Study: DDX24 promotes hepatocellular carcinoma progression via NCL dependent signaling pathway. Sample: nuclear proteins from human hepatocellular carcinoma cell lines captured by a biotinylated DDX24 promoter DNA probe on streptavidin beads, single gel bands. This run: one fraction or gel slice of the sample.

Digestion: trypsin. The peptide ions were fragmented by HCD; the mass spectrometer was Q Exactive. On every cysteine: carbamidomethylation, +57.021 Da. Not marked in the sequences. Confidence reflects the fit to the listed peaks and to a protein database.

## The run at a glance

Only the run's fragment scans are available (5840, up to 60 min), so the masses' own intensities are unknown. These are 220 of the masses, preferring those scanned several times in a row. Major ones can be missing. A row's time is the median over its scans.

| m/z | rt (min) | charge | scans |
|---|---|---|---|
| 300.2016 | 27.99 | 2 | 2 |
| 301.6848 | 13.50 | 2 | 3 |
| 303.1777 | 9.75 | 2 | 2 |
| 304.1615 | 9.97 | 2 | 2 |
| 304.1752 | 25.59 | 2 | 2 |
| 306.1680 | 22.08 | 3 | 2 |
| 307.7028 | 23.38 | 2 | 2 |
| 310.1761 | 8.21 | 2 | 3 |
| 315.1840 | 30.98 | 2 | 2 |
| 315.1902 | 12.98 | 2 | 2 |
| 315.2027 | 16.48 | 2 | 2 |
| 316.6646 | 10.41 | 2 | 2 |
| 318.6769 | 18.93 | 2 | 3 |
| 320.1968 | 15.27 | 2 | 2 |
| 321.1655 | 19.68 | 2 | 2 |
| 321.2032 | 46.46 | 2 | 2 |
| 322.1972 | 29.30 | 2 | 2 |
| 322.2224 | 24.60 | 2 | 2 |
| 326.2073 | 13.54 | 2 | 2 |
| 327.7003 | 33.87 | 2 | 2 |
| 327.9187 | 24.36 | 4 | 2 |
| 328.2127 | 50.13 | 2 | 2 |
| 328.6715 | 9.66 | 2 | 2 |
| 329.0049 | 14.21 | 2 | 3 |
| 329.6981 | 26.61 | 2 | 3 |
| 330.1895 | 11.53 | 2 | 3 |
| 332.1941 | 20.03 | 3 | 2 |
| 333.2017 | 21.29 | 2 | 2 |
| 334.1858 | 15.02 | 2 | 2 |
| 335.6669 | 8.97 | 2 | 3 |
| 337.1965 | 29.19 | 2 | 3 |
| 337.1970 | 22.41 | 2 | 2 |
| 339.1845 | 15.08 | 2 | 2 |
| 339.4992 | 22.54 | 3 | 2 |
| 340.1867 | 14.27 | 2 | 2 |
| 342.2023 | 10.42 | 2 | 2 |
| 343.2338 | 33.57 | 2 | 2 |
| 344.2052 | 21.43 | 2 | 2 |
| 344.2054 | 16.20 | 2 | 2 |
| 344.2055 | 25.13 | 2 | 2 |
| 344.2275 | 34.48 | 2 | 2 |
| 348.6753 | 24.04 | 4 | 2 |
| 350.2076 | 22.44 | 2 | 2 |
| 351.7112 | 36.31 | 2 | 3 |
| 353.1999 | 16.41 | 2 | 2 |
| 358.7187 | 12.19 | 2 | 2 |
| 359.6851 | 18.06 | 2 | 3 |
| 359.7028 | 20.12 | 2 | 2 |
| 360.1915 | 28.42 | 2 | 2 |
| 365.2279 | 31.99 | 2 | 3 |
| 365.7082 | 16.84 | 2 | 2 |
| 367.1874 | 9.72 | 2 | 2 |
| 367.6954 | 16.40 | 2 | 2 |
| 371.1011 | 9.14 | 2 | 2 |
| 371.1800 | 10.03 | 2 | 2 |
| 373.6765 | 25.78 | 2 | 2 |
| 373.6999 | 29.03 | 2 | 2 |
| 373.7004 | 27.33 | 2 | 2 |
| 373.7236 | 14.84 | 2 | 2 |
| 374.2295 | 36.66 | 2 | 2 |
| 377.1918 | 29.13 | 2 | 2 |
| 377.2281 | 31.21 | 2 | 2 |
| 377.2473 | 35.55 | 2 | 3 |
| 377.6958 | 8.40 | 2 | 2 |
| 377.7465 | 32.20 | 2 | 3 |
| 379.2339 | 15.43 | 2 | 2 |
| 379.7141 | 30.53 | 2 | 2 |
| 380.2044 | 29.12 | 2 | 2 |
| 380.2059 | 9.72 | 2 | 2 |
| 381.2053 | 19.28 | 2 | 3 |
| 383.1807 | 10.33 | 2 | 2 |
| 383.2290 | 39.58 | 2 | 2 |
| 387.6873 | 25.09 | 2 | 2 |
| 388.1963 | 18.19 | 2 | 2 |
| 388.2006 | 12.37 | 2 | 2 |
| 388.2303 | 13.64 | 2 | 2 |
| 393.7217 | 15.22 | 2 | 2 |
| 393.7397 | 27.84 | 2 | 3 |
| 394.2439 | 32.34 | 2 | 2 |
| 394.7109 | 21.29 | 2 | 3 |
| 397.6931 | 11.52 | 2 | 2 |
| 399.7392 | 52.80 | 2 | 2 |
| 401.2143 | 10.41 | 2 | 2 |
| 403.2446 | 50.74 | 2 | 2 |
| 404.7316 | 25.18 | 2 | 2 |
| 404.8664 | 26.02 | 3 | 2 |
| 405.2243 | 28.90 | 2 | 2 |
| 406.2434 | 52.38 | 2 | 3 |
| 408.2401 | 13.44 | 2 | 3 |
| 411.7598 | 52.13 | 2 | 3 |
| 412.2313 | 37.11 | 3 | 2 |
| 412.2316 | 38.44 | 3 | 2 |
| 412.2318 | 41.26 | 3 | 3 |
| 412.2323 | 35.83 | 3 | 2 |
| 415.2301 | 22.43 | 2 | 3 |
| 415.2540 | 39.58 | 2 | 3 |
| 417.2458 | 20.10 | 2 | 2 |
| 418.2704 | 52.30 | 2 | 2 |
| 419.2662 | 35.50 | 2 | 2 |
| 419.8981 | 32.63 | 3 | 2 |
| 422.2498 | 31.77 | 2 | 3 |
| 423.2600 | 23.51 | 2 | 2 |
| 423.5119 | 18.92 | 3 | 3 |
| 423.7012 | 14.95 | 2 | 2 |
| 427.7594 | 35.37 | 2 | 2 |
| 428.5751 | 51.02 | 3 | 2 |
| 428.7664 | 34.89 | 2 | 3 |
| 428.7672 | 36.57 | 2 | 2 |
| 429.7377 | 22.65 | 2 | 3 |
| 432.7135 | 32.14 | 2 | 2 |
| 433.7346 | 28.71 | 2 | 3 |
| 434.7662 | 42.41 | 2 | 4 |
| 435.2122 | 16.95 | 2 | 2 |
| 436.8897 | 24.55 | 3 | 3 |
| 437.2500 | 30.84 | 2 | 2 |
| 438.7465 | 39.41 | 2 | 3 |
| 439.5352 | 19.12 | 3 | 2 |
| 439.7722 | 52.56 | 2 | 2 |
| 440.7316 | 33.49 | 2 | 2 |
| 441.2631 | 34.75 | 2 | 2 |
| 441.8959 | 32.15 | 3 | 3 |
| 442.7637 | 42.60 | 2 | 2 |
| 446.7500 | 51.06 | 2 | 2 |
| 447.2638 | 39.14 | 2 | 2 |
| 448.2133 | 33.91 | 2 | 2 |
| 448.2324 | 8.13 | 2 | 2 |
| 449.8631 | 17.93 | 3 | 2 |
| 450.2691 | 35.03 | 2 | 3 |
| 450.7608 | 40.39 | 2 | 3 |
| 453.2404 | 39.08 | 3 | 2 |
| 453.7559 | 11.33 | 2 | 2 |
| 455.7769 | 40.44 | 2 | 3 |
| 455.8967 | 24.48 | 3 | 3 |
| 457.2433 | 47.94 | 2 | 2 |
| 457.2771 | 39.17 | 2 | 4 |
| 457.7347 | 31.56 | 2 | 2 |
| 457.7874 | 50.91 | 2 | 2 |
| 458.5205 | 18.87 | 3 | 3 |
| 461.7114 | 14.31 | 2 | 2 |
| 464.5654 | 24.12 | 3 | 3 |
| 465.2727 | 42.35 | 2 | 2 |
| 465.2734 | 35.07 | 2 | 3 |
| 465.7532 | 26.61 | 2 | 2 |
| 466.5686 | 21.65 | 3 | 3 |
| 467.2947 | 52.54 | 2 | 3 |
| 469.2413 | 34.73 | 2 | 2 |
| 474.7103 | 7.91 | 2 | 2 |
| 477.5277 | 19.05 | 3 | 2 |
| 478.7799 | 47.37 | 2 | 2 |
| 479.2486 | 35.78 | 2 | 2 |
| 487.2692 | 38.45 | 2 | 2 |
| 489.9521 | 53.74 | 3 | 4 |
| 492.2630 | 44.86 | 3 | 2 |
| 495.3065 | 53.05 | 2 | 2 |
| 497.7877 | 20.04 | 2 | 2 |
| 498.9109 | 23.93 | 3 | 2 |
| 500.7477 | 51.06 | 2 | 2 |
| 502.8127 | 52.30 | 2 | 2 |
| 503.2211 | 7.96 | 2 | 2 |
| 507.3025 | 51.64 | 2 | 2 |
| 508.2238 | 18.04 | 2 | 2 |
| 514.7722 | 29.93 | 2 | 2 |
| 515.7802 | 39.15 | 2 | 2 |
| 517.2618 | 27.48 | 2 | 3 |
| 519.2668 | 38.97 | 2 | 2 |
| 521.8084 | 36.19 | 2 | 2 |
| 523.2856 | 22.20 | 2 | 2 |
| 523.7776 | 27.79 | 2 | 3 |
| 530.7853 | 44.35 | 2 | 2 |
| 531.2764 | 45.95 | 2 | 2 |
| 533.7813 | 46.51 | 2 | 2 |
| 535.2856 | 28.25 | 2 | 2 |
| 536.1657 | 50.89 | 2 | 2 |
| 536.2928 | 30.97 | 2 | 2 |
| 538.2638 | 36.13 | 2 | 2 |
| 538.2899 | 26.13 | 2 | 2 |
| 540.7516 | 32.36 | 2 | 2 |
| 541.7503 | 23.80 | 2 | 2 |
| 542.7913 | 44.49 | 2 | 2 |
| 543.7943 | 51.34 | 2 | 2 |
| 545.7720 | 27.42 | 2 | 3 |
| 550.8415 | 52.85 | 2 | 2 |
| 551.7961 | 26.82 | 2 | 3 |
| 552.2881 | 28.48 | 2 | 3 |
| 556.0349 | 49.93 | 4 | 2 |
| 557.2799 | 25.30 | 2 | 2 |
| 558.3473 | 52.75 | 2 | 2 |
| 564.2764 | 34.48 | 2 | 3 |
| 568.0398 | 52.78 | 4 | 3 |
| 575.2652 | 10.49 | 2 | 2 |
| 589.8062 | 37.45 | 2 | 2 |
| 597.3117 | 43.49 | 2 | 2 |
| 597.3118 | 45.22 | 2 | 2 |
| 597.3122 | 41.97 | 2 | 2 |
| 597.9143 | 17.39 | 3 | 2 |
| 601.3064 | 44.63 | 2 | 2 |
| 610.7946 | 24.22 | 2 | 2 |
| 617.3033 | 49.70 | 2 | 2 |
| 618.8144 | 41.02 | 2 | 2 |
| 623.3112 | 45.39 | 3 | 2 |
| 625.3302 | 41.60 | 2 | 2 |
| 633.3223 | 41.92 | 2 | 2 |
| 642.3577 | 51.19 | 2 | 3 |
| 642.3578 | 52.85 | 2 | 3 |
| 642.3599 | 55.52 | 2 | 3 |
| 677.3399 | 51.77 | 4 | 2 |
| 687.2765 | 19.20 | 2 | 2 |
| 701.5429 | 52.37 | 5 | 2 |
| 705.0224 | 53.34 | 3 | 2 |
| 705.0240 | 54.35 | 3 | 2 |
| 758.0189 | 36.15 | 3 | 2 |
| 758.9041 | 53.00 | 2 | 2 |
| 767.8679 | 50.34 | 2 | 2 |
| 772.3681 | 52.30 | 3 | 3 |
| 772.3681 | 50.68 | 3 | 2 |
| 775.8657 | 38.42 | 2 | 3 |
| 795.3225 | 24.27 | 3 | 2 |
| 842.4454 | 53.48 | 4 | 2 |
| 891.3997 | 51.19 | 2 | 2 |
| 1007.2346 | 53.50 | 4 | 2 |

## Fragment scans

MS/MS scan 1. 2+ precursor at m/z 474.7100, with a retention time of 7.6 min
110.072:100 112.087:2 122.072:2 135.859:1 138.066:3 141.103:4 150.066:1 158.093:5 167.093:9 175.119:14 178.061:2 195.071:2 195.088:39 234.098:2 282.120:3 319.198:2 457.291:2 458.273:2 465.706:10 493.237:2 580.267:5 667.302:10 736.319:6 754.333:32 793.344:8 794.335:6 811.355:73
Best candidate: HGSSSGSSSR, 0.99
Protein: Hornerin (HRNR, Q86YZ3), a common contaminant
Matched peaks: 110.072 Imm-H | 811.355 y9 | 195.088 b2 | 754.333 y8 | 175.119 y1 | 667.302 y7 | 465.706 precursor-H2O++ | 167.093 a2 | 793.344 y9-H2O | 736.319 y8-H2O | 794.335 y9-NH3 | 580.267 y6 | 158.093 y1-NH3 | 282.120 b3 | 493.237 y5 | 112.087 Imm-R-NH3

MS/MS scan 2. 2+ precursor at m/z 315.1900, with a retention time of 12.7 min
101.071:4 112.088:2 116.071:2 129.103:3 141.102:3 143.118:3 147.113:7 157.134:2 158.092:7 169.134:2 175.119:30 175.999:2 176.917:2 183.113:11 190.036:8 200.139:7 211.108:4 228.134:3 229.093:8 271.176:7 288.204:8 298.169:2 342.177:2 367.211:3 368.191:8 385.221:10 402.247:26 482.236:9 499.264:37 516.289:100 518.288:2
Best candidate: LGGGGLR, 0.75; another sequence or form, 0.25
Protein: RNA-binding protein MEX3A (MEX3A, A1L020), if the peptide is right
Matched peaks: 516.289 y6 | 499.264 y6-NH3 | 175.119 y1 | 402.247 y4 | 385.221 y4-NH3 | 229.093 int. GGGG | 288.204 y2 | 200.139 a3 | 158.092 y1-NH3 | 271.176 y2-NH3 | 228.134 b3 | 143.118 a2 | 342.177 b5 | 112.088 Imm-R-NH3

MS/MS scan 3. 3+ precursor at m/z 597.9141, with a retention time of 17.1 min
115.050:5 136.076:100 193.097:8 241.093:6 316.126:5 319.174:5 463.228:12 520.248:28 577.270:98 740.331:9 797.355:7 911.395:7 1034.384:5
Best candidate: GGSGGSYGGGGSGGGYGGGSGSR, 0.90
Protein: Keratin, type I cytoskeletal 9 (KRT9, P35527) (or a close relative), a common contaminant
Matched peaks: 136.076 Imm-Y | 577.270 y7 | 520.248 y6 | 463.228 y5 | 740.331 y8 | 797.355 y9 | 911.395 y11 | 241.093 b4-H2O | 316.126 b5 | 1034.384 b15-H2O | 319.174 y3 | 115.050 b2

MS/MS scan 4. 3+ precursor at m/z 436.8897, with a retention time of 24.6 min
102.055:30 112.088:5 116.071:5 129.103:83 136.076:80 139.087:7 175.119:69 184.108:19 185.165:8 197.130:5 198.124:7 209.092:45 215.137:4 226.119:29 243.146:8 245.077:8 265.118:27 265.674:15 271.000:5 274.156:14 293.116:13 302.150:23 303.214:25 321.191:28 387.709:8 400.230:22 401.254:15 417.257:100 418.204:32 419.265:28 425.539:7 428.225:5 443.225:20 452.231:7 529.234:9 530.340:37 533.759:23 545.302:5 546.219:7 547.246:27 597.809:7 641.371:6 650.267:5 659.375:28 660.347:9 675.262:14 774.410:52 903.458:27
Best candidate: NKYEDEINKR, 0.99
Protein: Keratin, type II cytoskeletal 1 (KRT1, P04264) (or a close relative), a common contaminant
Matched peaks: 417.257 y3 | 136.076 Imm-Y | 175.119 y1 | 774.410 y6 | 530.340 y4 | 102.055 Imm-E | 226.119 b2-NH3 | 321.191 y5-H2O++ | 903.458 y7 | 303.214 y2 | 533.759 y8++ | 400.230 y3-NH3 | 443.225 y7-H2O++ | 265.674 y4++ | 387.709 y6++ | 243.146 b2 | 245.077 int. ED | 597.809 y9++ | 452.231 y7++ | 641.371 y5-H2O | 112.088 Imm-R-NH3

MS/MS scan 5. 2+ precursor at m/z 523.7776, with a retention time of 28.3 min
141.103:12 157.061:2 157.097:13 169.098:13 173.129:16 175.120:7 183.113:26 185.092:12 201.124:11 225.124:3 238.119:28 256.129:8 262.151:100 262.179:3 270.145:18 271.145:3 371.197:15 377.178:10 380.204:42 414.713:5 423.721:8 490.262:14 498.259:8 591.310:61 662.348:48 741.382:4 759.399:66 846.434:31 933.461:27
Best candidate: LSSPATLN(deam)SR, 0.99
Protein: Trypsin (P00761, Sus scrofa), a common contaminant
Matched peaks: 262.151 y2 | 759.399 y7 | 591.310 y5 | 662.348 y6 | 380.204 y7++ | 846.434 y8 | 238.119 int. SPA-H2O | 933.461 y9 | 183.113 b2-H2O | 270.145 b3-H2O | 173.129 a2 | 371.197 y7-H2O++ | 490.262 y4 | 157.097 int. SP-CO | 169.098 int. PA | 185.092 int. SP | 141.103 int. PA-CO | 201.124 b2 | 377.178 y3 | 423.721 y8++ | 498.259 int. PATLN(deam) | 256.129 int. SPA | 175.120 y1 | 414.713 y8-H2O++

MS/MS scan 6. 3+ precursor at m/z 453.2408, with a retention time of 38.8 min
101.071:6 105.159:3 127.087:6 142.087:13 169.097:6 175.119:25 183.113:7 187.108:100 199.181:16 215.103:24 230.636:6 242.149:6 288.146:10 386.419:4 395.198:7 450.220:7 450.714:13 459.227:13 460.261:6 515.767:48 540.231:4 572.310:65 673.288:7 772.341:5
Best candidate: DVLLQVDDERR, 0.99
Protein: Myosin-9 (MYH9, P35579)
Matched peaks: 187.108 a2 | 572.310 y9++ | 515.767 y8++ | 175.119 y1 | 215.103 b2 | 459.227 y7++ | 450.714 y7-NH3++ | 288.146 y4++ | 395.198 y6++ | 450.220 y7-H2O++ | 673.288 y5-NH3 | 242.149 int. LQ | 101.071 Imm-Q | 460.261 y3 | 230.636 y3++

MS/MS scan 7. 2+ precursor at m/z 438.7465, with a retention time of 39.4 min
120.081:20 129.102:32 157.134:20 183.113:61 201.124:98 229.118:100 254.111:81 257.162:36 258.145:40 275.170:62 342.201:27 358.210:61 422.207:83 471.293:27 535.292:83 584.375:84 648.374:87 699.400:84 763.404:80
Best candidate: LDLLM(ox)QK, 0.99
Protein: ATP-dependent RNA helicase DDX24 (DDX24, Q9GZR7)
Matched peaks: 229.118 b2 | 201.124 a2 | 648.374 y5 | 699.400 y6-CH4SO | 584.375 y5-CH4SO | 535.292 y4 | 422.207 y3 | 763.404 y6 | 275.170 y2 | 358.210 y3-CH4SO | 258.145 y2-NH3 | 257.162 y2-H2O | 129.102 y1-H2O | 471.293 y4-CH4SO | 342.201 b3

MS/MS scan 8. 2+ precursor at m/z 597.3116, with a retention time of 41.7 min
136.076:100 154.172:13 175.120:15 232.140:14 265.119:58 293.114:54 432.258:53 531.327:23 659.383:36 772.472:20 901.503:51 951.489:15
Best candidate: YEELQVTVGR, 0.99
Protein: Keratin, type II cytoskeletal 2 epidermal (KRT2, P35908) (or a close relative), a common contaminant
Matched peaks: 136.076 Imm-Y | 265.119 a2 | 293.114 b2 | 432.258 y4 | 901.503 y8 | 659.383 y6 | 531.327 y5 | 772.472 y7 | 175.120 y1 | 232.140 y2

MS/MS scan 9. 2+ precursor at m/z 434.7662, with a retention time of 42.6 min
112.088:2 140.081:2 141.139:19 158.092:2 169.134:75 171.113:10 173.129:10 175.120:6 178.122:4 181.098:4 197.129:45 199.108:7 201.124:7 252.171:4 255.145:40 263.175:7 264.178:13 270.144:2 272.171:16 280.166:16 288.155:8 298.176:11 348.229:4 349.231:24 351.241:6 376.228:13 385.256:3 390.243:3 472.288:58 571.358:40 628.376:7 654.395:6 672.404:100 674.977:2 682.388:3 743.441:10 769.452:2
Best candidate: LSPVISPR, 0.90
Protein: Isoform 5 of 3',5'-cyclic-AMP phosphodiesterase 4D (PDE4D, Q08499-6) (or a close relative)
Matched peaks: 472.288 y4 | 255.145 y2-NH3 | 571.358 y5 | 280.166 b3-H2O | 272.171 y2 | 298.176 b3 | 173.129 a2 | 201.124 b2 | 175.120 y1 | 158.092 y1-NH3 | 112.088 Imm-R-NH3

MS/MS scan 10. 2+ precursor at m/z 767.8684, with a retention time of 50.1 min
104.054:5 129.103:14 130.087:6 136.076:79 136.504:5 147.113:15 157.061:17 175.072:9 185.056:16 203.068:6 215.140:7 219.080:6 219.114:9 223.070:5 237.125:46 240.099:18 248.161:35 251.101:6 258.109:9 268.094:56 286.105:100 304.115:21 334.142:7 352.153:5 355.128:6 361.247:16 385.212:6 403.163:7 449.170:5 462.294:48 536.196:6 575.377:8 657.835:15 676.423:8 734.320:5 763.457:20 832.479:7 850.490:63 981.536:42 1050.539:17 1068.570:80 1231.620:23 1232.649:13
Best candidate: DSTYSMSSTLTLTK, 0.99
Matched peaks: 286.105 b3-H2O | 1068.570 y10 | 136.076 Imm-Y | 850.490 y8 | 462.294 y4 | 981.536 y9 | 248.161 y2 | 1231.620 y11 | 304.115 b3 | 763.457 y7 | 361.247 y3 | 185.056 b2-H2O | 147.113 y1 | 657.835 y12-H2O++ | 129.103 y1-H2O | 175.072 a2 | 575.377 y5 | 676.423 y6 | 334.142 int. STY-H2O | 215.140 int. TL | 832.479 y8-H2O | 251.101 int. YS | 203.068 b2 | 130.087 y1-NH3 | 219.080 int. SM | 536.196 b5-H2O | 352.153 int. STY | 449.170 b4-H2O | 104.054 Imm-M

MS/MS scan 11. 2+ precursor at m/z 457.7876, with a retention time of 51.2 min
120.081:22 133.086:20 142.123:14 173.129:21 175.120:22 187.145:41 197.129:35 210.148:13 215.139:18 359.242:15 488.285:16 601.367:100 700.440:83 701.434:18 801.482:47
Best candidate: ITVLEALR, 0.99
Protein: ATPase family AAA domain-containing protein 3A (ATAD3A, Q9NVI7) (or a close relative)
Matched peaks: 601.367 y5 | 700.440 y6 | 801.482 y7 | 187.145 a2 | 197.129 b2-H2O | 175.120 y1 | 215.139 b2 | 488.285 y4 | 359.242 y3

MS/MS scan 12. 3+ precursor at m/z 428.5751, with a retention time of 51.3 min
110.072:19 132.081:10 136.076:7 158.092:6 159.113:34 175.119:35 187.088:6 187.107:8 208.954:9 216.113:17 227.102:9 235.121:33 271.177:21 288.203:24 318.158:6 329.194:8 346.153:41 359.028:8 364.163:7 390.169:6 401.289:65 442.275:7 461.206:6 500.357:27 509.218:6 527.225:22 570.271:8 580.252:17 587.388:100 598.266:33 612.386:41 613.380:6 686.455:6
Best candidate: HPEYAVSVLLR, 0.99
Protein: Albumin (ALB, P02769, Bos taurus), a common contaminant
Matched peaks: 587.388 y5 | 401.289 y3 | 346.153 b3-H2O | 175.119 y1 | 159.113 int. VS-CO | 598.266 b5 | 235.121 b2 | 500.357 y4 | 288.203 y2 | 527.225 b4 | 271.177 y2-NH3 | 110.072 Imm-H | 580.252 b5-H2O | 227.102 int. PE | 570.271 a5 | 187.107 int. VS | 136.076 Imm-Y | 364.163 b3 | 509.218 b4-H2O | 686.455 y6 | 390.169 int. PEY | 461.206 int. PEYA | 158.092 y1-NH3

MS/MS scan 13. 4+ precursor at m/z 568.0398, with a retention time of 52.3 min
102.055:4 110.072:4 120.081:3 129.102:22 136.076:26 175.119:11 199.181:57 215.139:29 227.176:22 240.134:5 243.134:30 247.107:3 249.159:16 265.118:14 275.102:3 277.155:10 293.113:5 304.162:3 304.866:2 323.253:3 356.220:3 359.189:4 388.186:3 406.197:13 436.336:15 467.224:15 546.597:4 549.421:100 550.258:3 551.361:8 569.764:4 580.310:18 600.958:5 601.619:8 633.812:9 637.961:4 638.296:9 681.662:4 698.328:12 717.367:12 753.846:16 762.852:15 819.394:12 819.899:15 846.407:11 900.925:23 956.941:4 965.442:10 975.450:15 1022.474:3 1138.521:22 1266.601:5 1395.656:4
Best candidate: LLLEYLEEKYEEHLYER, 0.99
Protein: Glutathione S-transferase class-mu 26 kDa isozyme (P08515, Schistosoma japonicum)
Matched peaks: 199.181 a2 | 243.134 int. LE | 215.139 int. LE-CO | 136.076 Imm-Y | 900.925 y13++ | 227.176 b2 | 1138.521 y8 | 580.310 y4 | 249.159 int. YL-CO | 753.846 y11-H2O++ | 762.852 y11++ | 467.224 y3 | 975.450 y7 | 819.899 y12++ isotope | 265.118 int. EY-CO | 406.197 int. LEY | 819.394 y12++ | 717.367 y5 | 698.328 y10++ | 175.119 y1 | 846.407 y6 | 277.155 int. YL | 965.442 y14++ | 633.812 y9++ | 600.958 y13+++ | 293.113 int. EY | 1266.601 y9 | 359.189 y5++ | 110.072 Imm-H | 102.055 Imm-E | 1395.656 y10 | 569.764 y8++ | 546.597 y12+++ | 956.941 y14-NH3++ | 681.662 y15+++ | 388.186 int. LEY-H2O | 304.162 y2 | 356.220 int. LLE | 275.102 int. EY-H2O

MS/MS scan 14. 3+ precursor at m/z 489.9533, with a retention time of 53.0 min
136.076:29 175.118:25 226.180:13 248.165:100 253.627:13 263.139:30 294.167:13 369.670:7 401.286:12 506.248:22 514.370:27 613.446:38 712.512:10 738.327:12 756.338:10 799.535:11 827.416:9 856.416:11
Best candidate: RHPDYSVVLLLR, 0.99
Protein: Albumin (ALB, P02768)
Matched peaks: 613.446 y5 | 136.076 Imm-Y | 514.370 y4 | 175.118 y1 | 506.248 b4 | 253.627 b4++ | 294.167 b2 | 401.286 y3 | 738.327 b6-H2O | 799.535 y7 | 756.338 b6 | 712.512 y6 | 369.670 b6-H2O++

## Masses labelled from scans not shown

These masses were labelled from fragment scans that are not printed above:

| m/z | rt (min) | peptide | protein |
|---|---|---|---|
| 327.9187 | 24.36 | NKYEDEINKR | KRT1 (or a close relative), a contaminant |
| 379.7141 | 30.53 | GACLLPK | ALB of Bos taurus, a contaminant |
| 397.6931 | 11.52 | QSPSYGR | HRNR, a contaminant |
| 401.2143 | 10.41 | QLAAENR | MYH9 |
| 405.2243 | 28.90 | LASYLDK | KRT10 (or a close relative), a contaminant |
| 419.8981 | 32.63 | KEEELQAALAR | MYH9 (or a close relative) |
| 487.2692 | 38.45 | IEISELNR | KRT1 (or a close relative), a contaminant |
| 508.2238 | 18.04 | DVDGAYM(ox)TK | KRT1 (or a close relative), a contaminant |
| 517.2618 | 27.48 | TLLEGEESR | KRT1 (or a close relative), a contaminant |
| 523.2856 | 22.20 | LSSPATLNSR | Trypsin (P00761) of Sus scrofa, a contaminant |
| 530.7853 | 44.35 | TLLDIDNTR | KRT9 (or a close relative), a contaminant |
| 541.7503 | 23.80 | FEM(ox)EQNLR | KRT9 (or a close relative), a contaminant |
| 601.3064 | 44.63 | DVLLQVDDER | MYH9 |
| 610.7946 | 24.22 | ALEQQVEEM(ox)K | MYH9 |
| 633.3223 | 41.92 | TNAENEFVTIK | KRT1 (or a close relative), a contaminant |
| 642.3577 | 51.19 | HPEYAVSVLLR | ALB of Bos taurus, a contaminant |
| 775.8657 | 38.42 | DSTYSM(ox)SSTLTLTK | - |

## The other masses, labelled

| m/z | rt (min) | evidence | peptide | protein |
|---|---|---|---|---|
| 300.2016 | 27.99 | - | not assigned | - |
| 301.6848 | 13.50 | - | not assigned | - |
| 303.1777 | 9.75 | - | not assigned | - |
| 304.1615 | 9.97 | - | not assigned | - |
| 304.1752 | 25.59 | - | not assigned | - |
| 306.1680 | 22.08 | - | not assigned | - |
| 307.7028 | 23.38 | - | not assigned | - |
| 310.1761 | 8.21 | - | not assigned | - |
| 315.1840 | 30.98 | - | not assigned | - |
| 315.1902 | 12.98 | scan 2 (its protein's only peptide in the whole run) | LGGGGLR (uncertain) | MEX3A, if the peptide is right (rests on one peptide) |
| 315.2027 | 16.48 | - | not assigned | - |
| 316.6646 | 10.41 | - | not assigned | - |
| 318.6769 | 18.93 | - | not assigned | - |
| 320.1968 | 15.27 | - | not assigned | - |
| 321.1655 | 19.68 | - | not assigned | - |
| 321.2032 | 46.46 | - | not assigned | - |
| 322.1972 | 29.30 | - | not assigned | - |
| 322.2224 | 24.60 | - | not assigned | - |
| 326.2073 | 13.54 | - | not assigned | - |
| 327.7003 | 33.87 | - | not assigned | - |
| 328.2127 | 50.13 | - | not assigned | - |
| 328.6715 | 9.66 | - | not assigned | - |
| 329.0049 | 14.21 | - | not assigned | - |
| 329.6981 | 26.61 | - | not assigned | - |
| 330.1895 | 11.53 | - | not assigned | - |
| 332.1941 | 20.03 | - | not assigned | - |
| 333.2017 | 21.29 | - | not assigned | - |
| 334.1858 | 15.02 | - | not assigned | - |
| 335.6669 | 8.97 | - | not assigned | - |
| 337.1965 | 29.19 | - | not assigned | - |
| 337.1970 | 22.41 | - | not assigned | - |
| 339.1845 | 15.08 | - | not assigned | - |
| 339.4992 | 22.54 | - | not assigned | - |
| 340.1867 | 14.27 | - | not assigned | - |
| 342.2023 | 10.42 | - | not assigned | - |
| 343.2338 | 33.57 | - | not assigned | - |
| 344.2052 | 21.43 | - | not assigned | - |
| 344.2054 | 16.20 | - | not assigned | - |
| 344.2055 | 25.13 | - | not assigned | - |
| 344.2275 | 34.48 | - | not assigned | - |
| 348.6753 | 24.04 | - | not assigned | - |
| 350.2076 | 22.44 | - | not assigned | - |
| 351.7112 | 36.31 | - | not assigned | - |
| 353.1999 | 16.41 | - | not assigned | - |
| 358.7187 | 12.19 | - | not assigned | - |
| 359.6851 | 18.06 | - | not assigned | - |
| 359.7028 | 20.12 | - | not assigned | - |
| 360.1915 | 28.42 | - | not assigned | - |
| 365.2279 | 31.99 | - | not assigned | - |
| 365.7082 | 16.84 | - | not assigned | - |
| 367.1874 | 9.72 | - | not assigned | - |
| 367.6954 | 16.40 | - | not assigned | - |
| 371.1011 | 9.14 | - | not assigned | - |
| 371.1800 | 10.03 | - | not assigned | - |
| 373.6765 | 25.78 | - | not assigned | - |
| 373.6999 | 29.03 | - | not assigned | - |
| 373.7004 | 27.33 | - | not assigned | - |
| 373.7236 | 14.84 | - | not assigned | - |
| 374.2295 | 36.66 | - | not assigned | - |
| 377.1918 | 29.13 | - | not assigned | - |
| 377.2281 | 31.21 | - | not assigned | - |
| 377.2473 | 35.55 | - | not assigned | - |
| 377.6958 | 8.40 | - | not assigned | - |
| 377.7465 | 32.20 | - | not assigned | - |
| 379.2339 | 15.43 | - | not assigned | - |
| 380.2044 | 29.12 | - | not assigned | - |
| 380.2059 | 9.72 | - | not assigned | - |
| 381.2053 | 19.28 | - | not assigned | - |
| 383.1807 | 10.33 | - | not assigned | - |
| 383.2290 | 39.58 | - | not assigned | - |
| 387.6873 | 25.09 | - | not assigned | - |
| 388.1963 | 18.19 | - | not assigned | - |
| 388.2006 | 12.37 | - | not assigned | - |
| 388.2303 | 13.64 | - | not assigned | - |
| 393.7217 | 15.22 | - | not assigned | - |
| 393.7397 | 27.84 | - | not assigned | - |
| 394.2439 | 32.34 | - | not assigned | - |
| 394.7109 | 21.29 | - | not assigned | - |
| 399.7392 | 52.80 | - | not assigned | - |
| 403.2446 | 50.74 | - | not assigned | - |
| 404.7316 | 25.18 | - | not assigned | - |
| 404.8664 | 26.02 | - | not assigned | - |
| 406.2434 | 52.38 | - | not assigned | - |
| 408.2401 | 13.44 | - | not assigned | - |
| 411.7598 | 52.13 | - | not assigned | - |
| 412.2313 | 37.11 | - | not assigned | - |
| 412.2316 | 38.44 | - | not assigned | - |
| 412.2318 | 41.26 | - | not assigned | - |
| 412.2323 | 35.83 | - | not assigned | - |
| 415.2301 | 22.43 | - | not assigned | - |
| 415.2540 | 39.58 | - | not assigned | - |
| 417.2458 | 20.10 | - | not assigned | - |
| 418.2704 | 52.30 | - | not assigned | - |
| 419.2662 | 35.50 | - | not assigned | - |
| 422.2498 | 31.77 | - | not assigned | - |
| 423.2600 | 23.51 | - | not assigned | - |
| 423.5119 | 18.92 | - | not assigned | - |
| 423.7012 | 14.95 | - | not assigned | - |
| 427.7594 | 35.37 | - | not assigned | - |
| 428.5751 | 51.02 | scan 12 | HPEYAVSVLLR | ALB of Bos taurus, a contaminant |
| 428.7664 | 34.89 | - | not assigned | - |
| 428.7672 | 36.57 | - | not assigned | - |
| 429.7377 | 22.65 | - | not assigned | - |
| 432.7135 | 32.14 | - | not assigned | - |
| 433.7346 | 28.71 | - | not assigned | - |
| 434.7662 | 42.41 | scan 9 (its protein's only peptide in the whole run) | LSPVISPR | PDE4D (or a close relative) (rests on one peptide) |
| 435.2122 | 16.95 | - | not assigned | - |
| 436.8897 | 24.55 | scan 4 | NKYEDEINKR | KRT1 (or a close relative), a contaminant |
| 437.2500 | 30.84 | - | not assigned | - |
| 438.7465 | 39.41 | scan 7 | LDLLM(ox)QK | DDX24 |
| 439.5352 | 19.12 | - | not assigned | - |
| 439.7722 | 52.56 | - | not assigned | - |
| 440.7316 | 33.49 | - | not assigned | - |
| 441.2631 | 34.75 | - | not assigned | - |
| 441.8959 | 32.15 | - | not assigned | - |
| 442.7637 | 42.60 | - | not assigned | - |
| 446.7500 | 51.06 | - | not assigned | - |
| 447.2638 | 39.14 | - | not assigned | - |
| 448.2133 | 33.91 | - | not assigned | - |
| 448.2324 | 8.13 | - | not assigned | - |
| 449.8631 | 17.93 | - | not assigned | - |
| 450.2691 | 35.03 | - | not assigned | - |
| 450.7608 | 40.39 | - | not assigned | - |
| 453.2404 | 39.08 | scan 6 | DVLLQVDDERR | MYH9 |
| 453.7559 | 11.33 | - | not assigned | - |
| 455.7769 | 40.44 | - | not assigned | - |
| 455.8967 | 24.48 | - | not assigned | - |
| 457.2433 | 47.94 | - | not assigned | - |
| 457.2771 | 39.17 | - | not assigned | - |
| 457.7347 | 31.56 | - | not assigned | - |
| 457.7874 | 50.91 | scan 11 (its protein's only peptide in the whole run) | ITVLEALR | ATAD3A (or a close relative) (rests on one peptide) |
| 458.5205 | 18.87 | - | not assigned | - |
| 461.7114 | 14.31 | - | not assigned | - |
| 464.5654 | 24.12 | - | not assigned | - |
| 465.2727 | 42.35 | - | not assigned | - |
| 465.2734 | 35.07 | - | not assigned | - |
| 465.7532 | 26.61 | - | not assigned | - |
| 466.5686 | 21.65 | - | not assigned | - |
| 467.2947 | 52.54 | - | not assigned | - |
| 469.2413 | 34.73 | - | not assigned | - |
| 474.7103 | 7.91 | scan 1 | HGSSSGSSSR | HRNR, a contaminant |
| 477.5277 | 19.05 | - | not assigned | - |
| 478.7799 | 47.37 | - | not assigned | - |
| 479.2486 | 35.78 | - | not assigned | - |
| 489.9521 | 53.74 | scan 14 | RHPDYSVVLLLR | ALB |
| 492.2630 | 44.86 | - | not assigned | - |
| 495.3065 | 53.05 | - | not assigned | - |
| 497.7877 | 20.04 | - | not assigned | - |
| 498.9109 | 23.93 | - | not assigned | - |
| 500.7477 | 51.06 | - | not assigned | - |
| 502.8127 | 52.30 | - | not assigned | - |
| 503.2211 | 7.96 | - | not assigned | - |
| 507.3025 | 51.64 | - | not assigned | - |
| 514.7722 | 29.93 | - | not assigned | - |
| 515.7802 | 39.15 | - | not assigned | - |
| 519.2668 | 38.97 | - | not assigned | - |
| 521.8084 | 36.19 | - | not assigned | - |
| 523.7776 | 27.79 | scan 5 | LSSPATLN(deam)SR | Trypsin (P00761) of Sus scrofa, a contaminant |
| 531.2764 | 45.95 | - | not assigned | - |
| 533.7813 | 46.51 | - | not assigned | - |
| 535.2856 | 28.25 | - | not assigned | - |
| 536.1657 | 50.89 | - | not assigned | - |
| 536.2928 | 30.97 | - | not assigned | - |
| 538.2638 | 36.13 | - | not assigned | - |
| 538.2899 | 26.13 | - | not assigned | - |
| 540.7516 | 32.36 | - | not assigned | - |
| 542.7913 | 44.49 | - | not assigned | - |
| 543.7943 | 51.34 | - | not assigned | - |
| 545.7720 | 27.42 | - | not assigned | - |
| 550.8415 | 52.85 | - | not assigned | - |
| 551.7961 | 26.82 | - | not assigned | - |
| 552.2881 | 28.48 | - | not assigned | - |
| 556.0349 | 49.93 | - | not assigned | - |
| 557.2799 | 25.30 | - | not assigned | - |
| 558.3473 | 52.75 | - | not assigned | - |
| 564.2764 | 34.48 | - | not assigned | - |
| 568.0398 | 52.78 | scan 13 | LLLEYLEEKYEEHLYER | Glutathione S-transferase class-mu 26 kDa isozyme (P08515) |
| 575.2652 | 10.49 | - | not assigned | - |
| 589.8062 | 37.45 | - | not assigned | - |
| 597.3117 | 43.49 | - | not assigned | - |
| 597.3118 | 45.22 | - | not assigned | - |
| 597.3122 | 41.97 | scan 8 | YEELQVTVGR | KRT2 (or a close relative), a contaminant |
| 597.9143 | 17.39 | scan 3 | GGSGGSYGGGGSGGGYGGGSGSR | KRT9 (or a close relative), a contaminant |
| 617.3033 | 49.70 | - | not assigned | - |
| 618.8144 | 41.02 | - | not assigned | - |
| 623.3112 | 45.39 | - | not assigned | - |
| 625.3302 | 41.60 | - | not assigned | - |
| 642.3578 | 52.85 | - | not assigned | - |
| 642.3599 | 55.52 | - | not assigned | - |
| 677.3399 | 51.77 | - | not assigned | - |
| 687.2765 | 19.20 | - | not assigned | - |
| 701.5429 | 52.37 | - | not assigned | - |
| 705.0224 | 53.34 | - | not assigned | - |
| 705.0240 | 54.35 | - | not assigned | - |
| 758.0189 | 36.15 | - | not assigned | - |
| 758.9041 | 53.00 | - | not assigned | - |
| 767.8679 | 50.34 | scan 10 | DSTYSMSSTLTLTK | - |
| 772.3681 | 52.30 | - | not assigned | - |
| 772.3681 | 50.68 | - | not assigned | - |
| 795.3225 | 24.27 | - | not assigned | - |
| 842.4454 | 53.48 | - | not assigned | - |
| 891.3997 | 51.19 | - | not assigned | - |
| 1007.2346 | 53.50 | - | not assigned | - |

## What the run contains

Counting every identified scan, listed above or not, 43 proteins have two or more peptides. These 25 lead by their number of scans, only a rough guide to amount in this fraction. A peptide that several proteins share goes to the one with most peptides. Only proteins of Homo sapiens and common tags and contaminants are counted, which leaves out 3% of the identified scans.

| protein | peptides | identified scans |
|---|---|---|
| Myosin-9 (MYH9, P35579) | 43 | 49 |
| Keratin, type II cytoskeletal 1 (KRT1, P04264), a common contaminant | 22 | 34 |
| Albumin (ALB, P02769, Bos taurus), a common contaminant | 16 | 29 |
| Trypsin (P00761, Sus scrofa), a common contaminant | 5 | 23 |
| Leucine-rich PPR motif-containing protein, mitochondrial (LRPPRC, P42704) | 20 | 20 |
| Keratin, type I cytoskeletal 10 (KRT10, P13645), a common contaminant | 16 | 20 |
| Keratin, type I cytoskeletal 9 (KRT9, P35527), a common contaminant | 16 | 18 |
| Keratin, type II cytoskeletal 2 epidermal (KRT2, P35908), a common contaminant | 16 | 18 |
| ATP-dependent RNA helicase DDX24 (DDX24, Q9GZR7) | 13 | 16 |
| Filamin-A (FLNA, P21333) | 11 | 11 |
| Kinesin-like protein KIF11 (KIF11, P52732) | 11 | 11 |
| Ribosome-binding protein 1 (RRBP1, Q9P2E9) | 11 | 11 |
| Ras GTPase-activating-like protein IQGAP1 (IQGAP1, P46940) | 9 | 9 |
| Keratin, type II cytoskeletal 6A (KRT6A, P02538), a common contaminant | 8 | 9 |
| Ubiquitin carboxyl-terminal hydrolase 7 (USP7, Q93009) | 7 | 7 |
| Albumin (ALB, P02768) | 3 | 7 |
| Keratin, type II cytoskeletal 5 (KRT5, P13647), a common contaminant | 6 | 6 |
| ATP-dependent RNA helicase A (DHX9, Q08211) | 6 | 6 |
| Hornerin (HRNR, Q86YZ3), a common contaminant | 5 | 6 |
| Glutathione S-transferase class-mu 26 kDa isozyme (P08515, Schistosoma japonicum) | 4 | 6 |
| Keratin, type I cytoskeletal 14 (KRT14, P02533), a common contaminant | 5 | 5 |
| Coatomer subunit alpha (COPA, P53621) | 5 | 5 |
| Actin, cytoplasmic 1 (ACTB, P60709) (or a close relative) | 4 | 4 |
| Protein S100-A7 (S100A7, P31151) | 3 | 4 |
| Heat shock protein HSP 90-beta (HSP90AB1, P08238) (or a close relative) | 3 | 3 |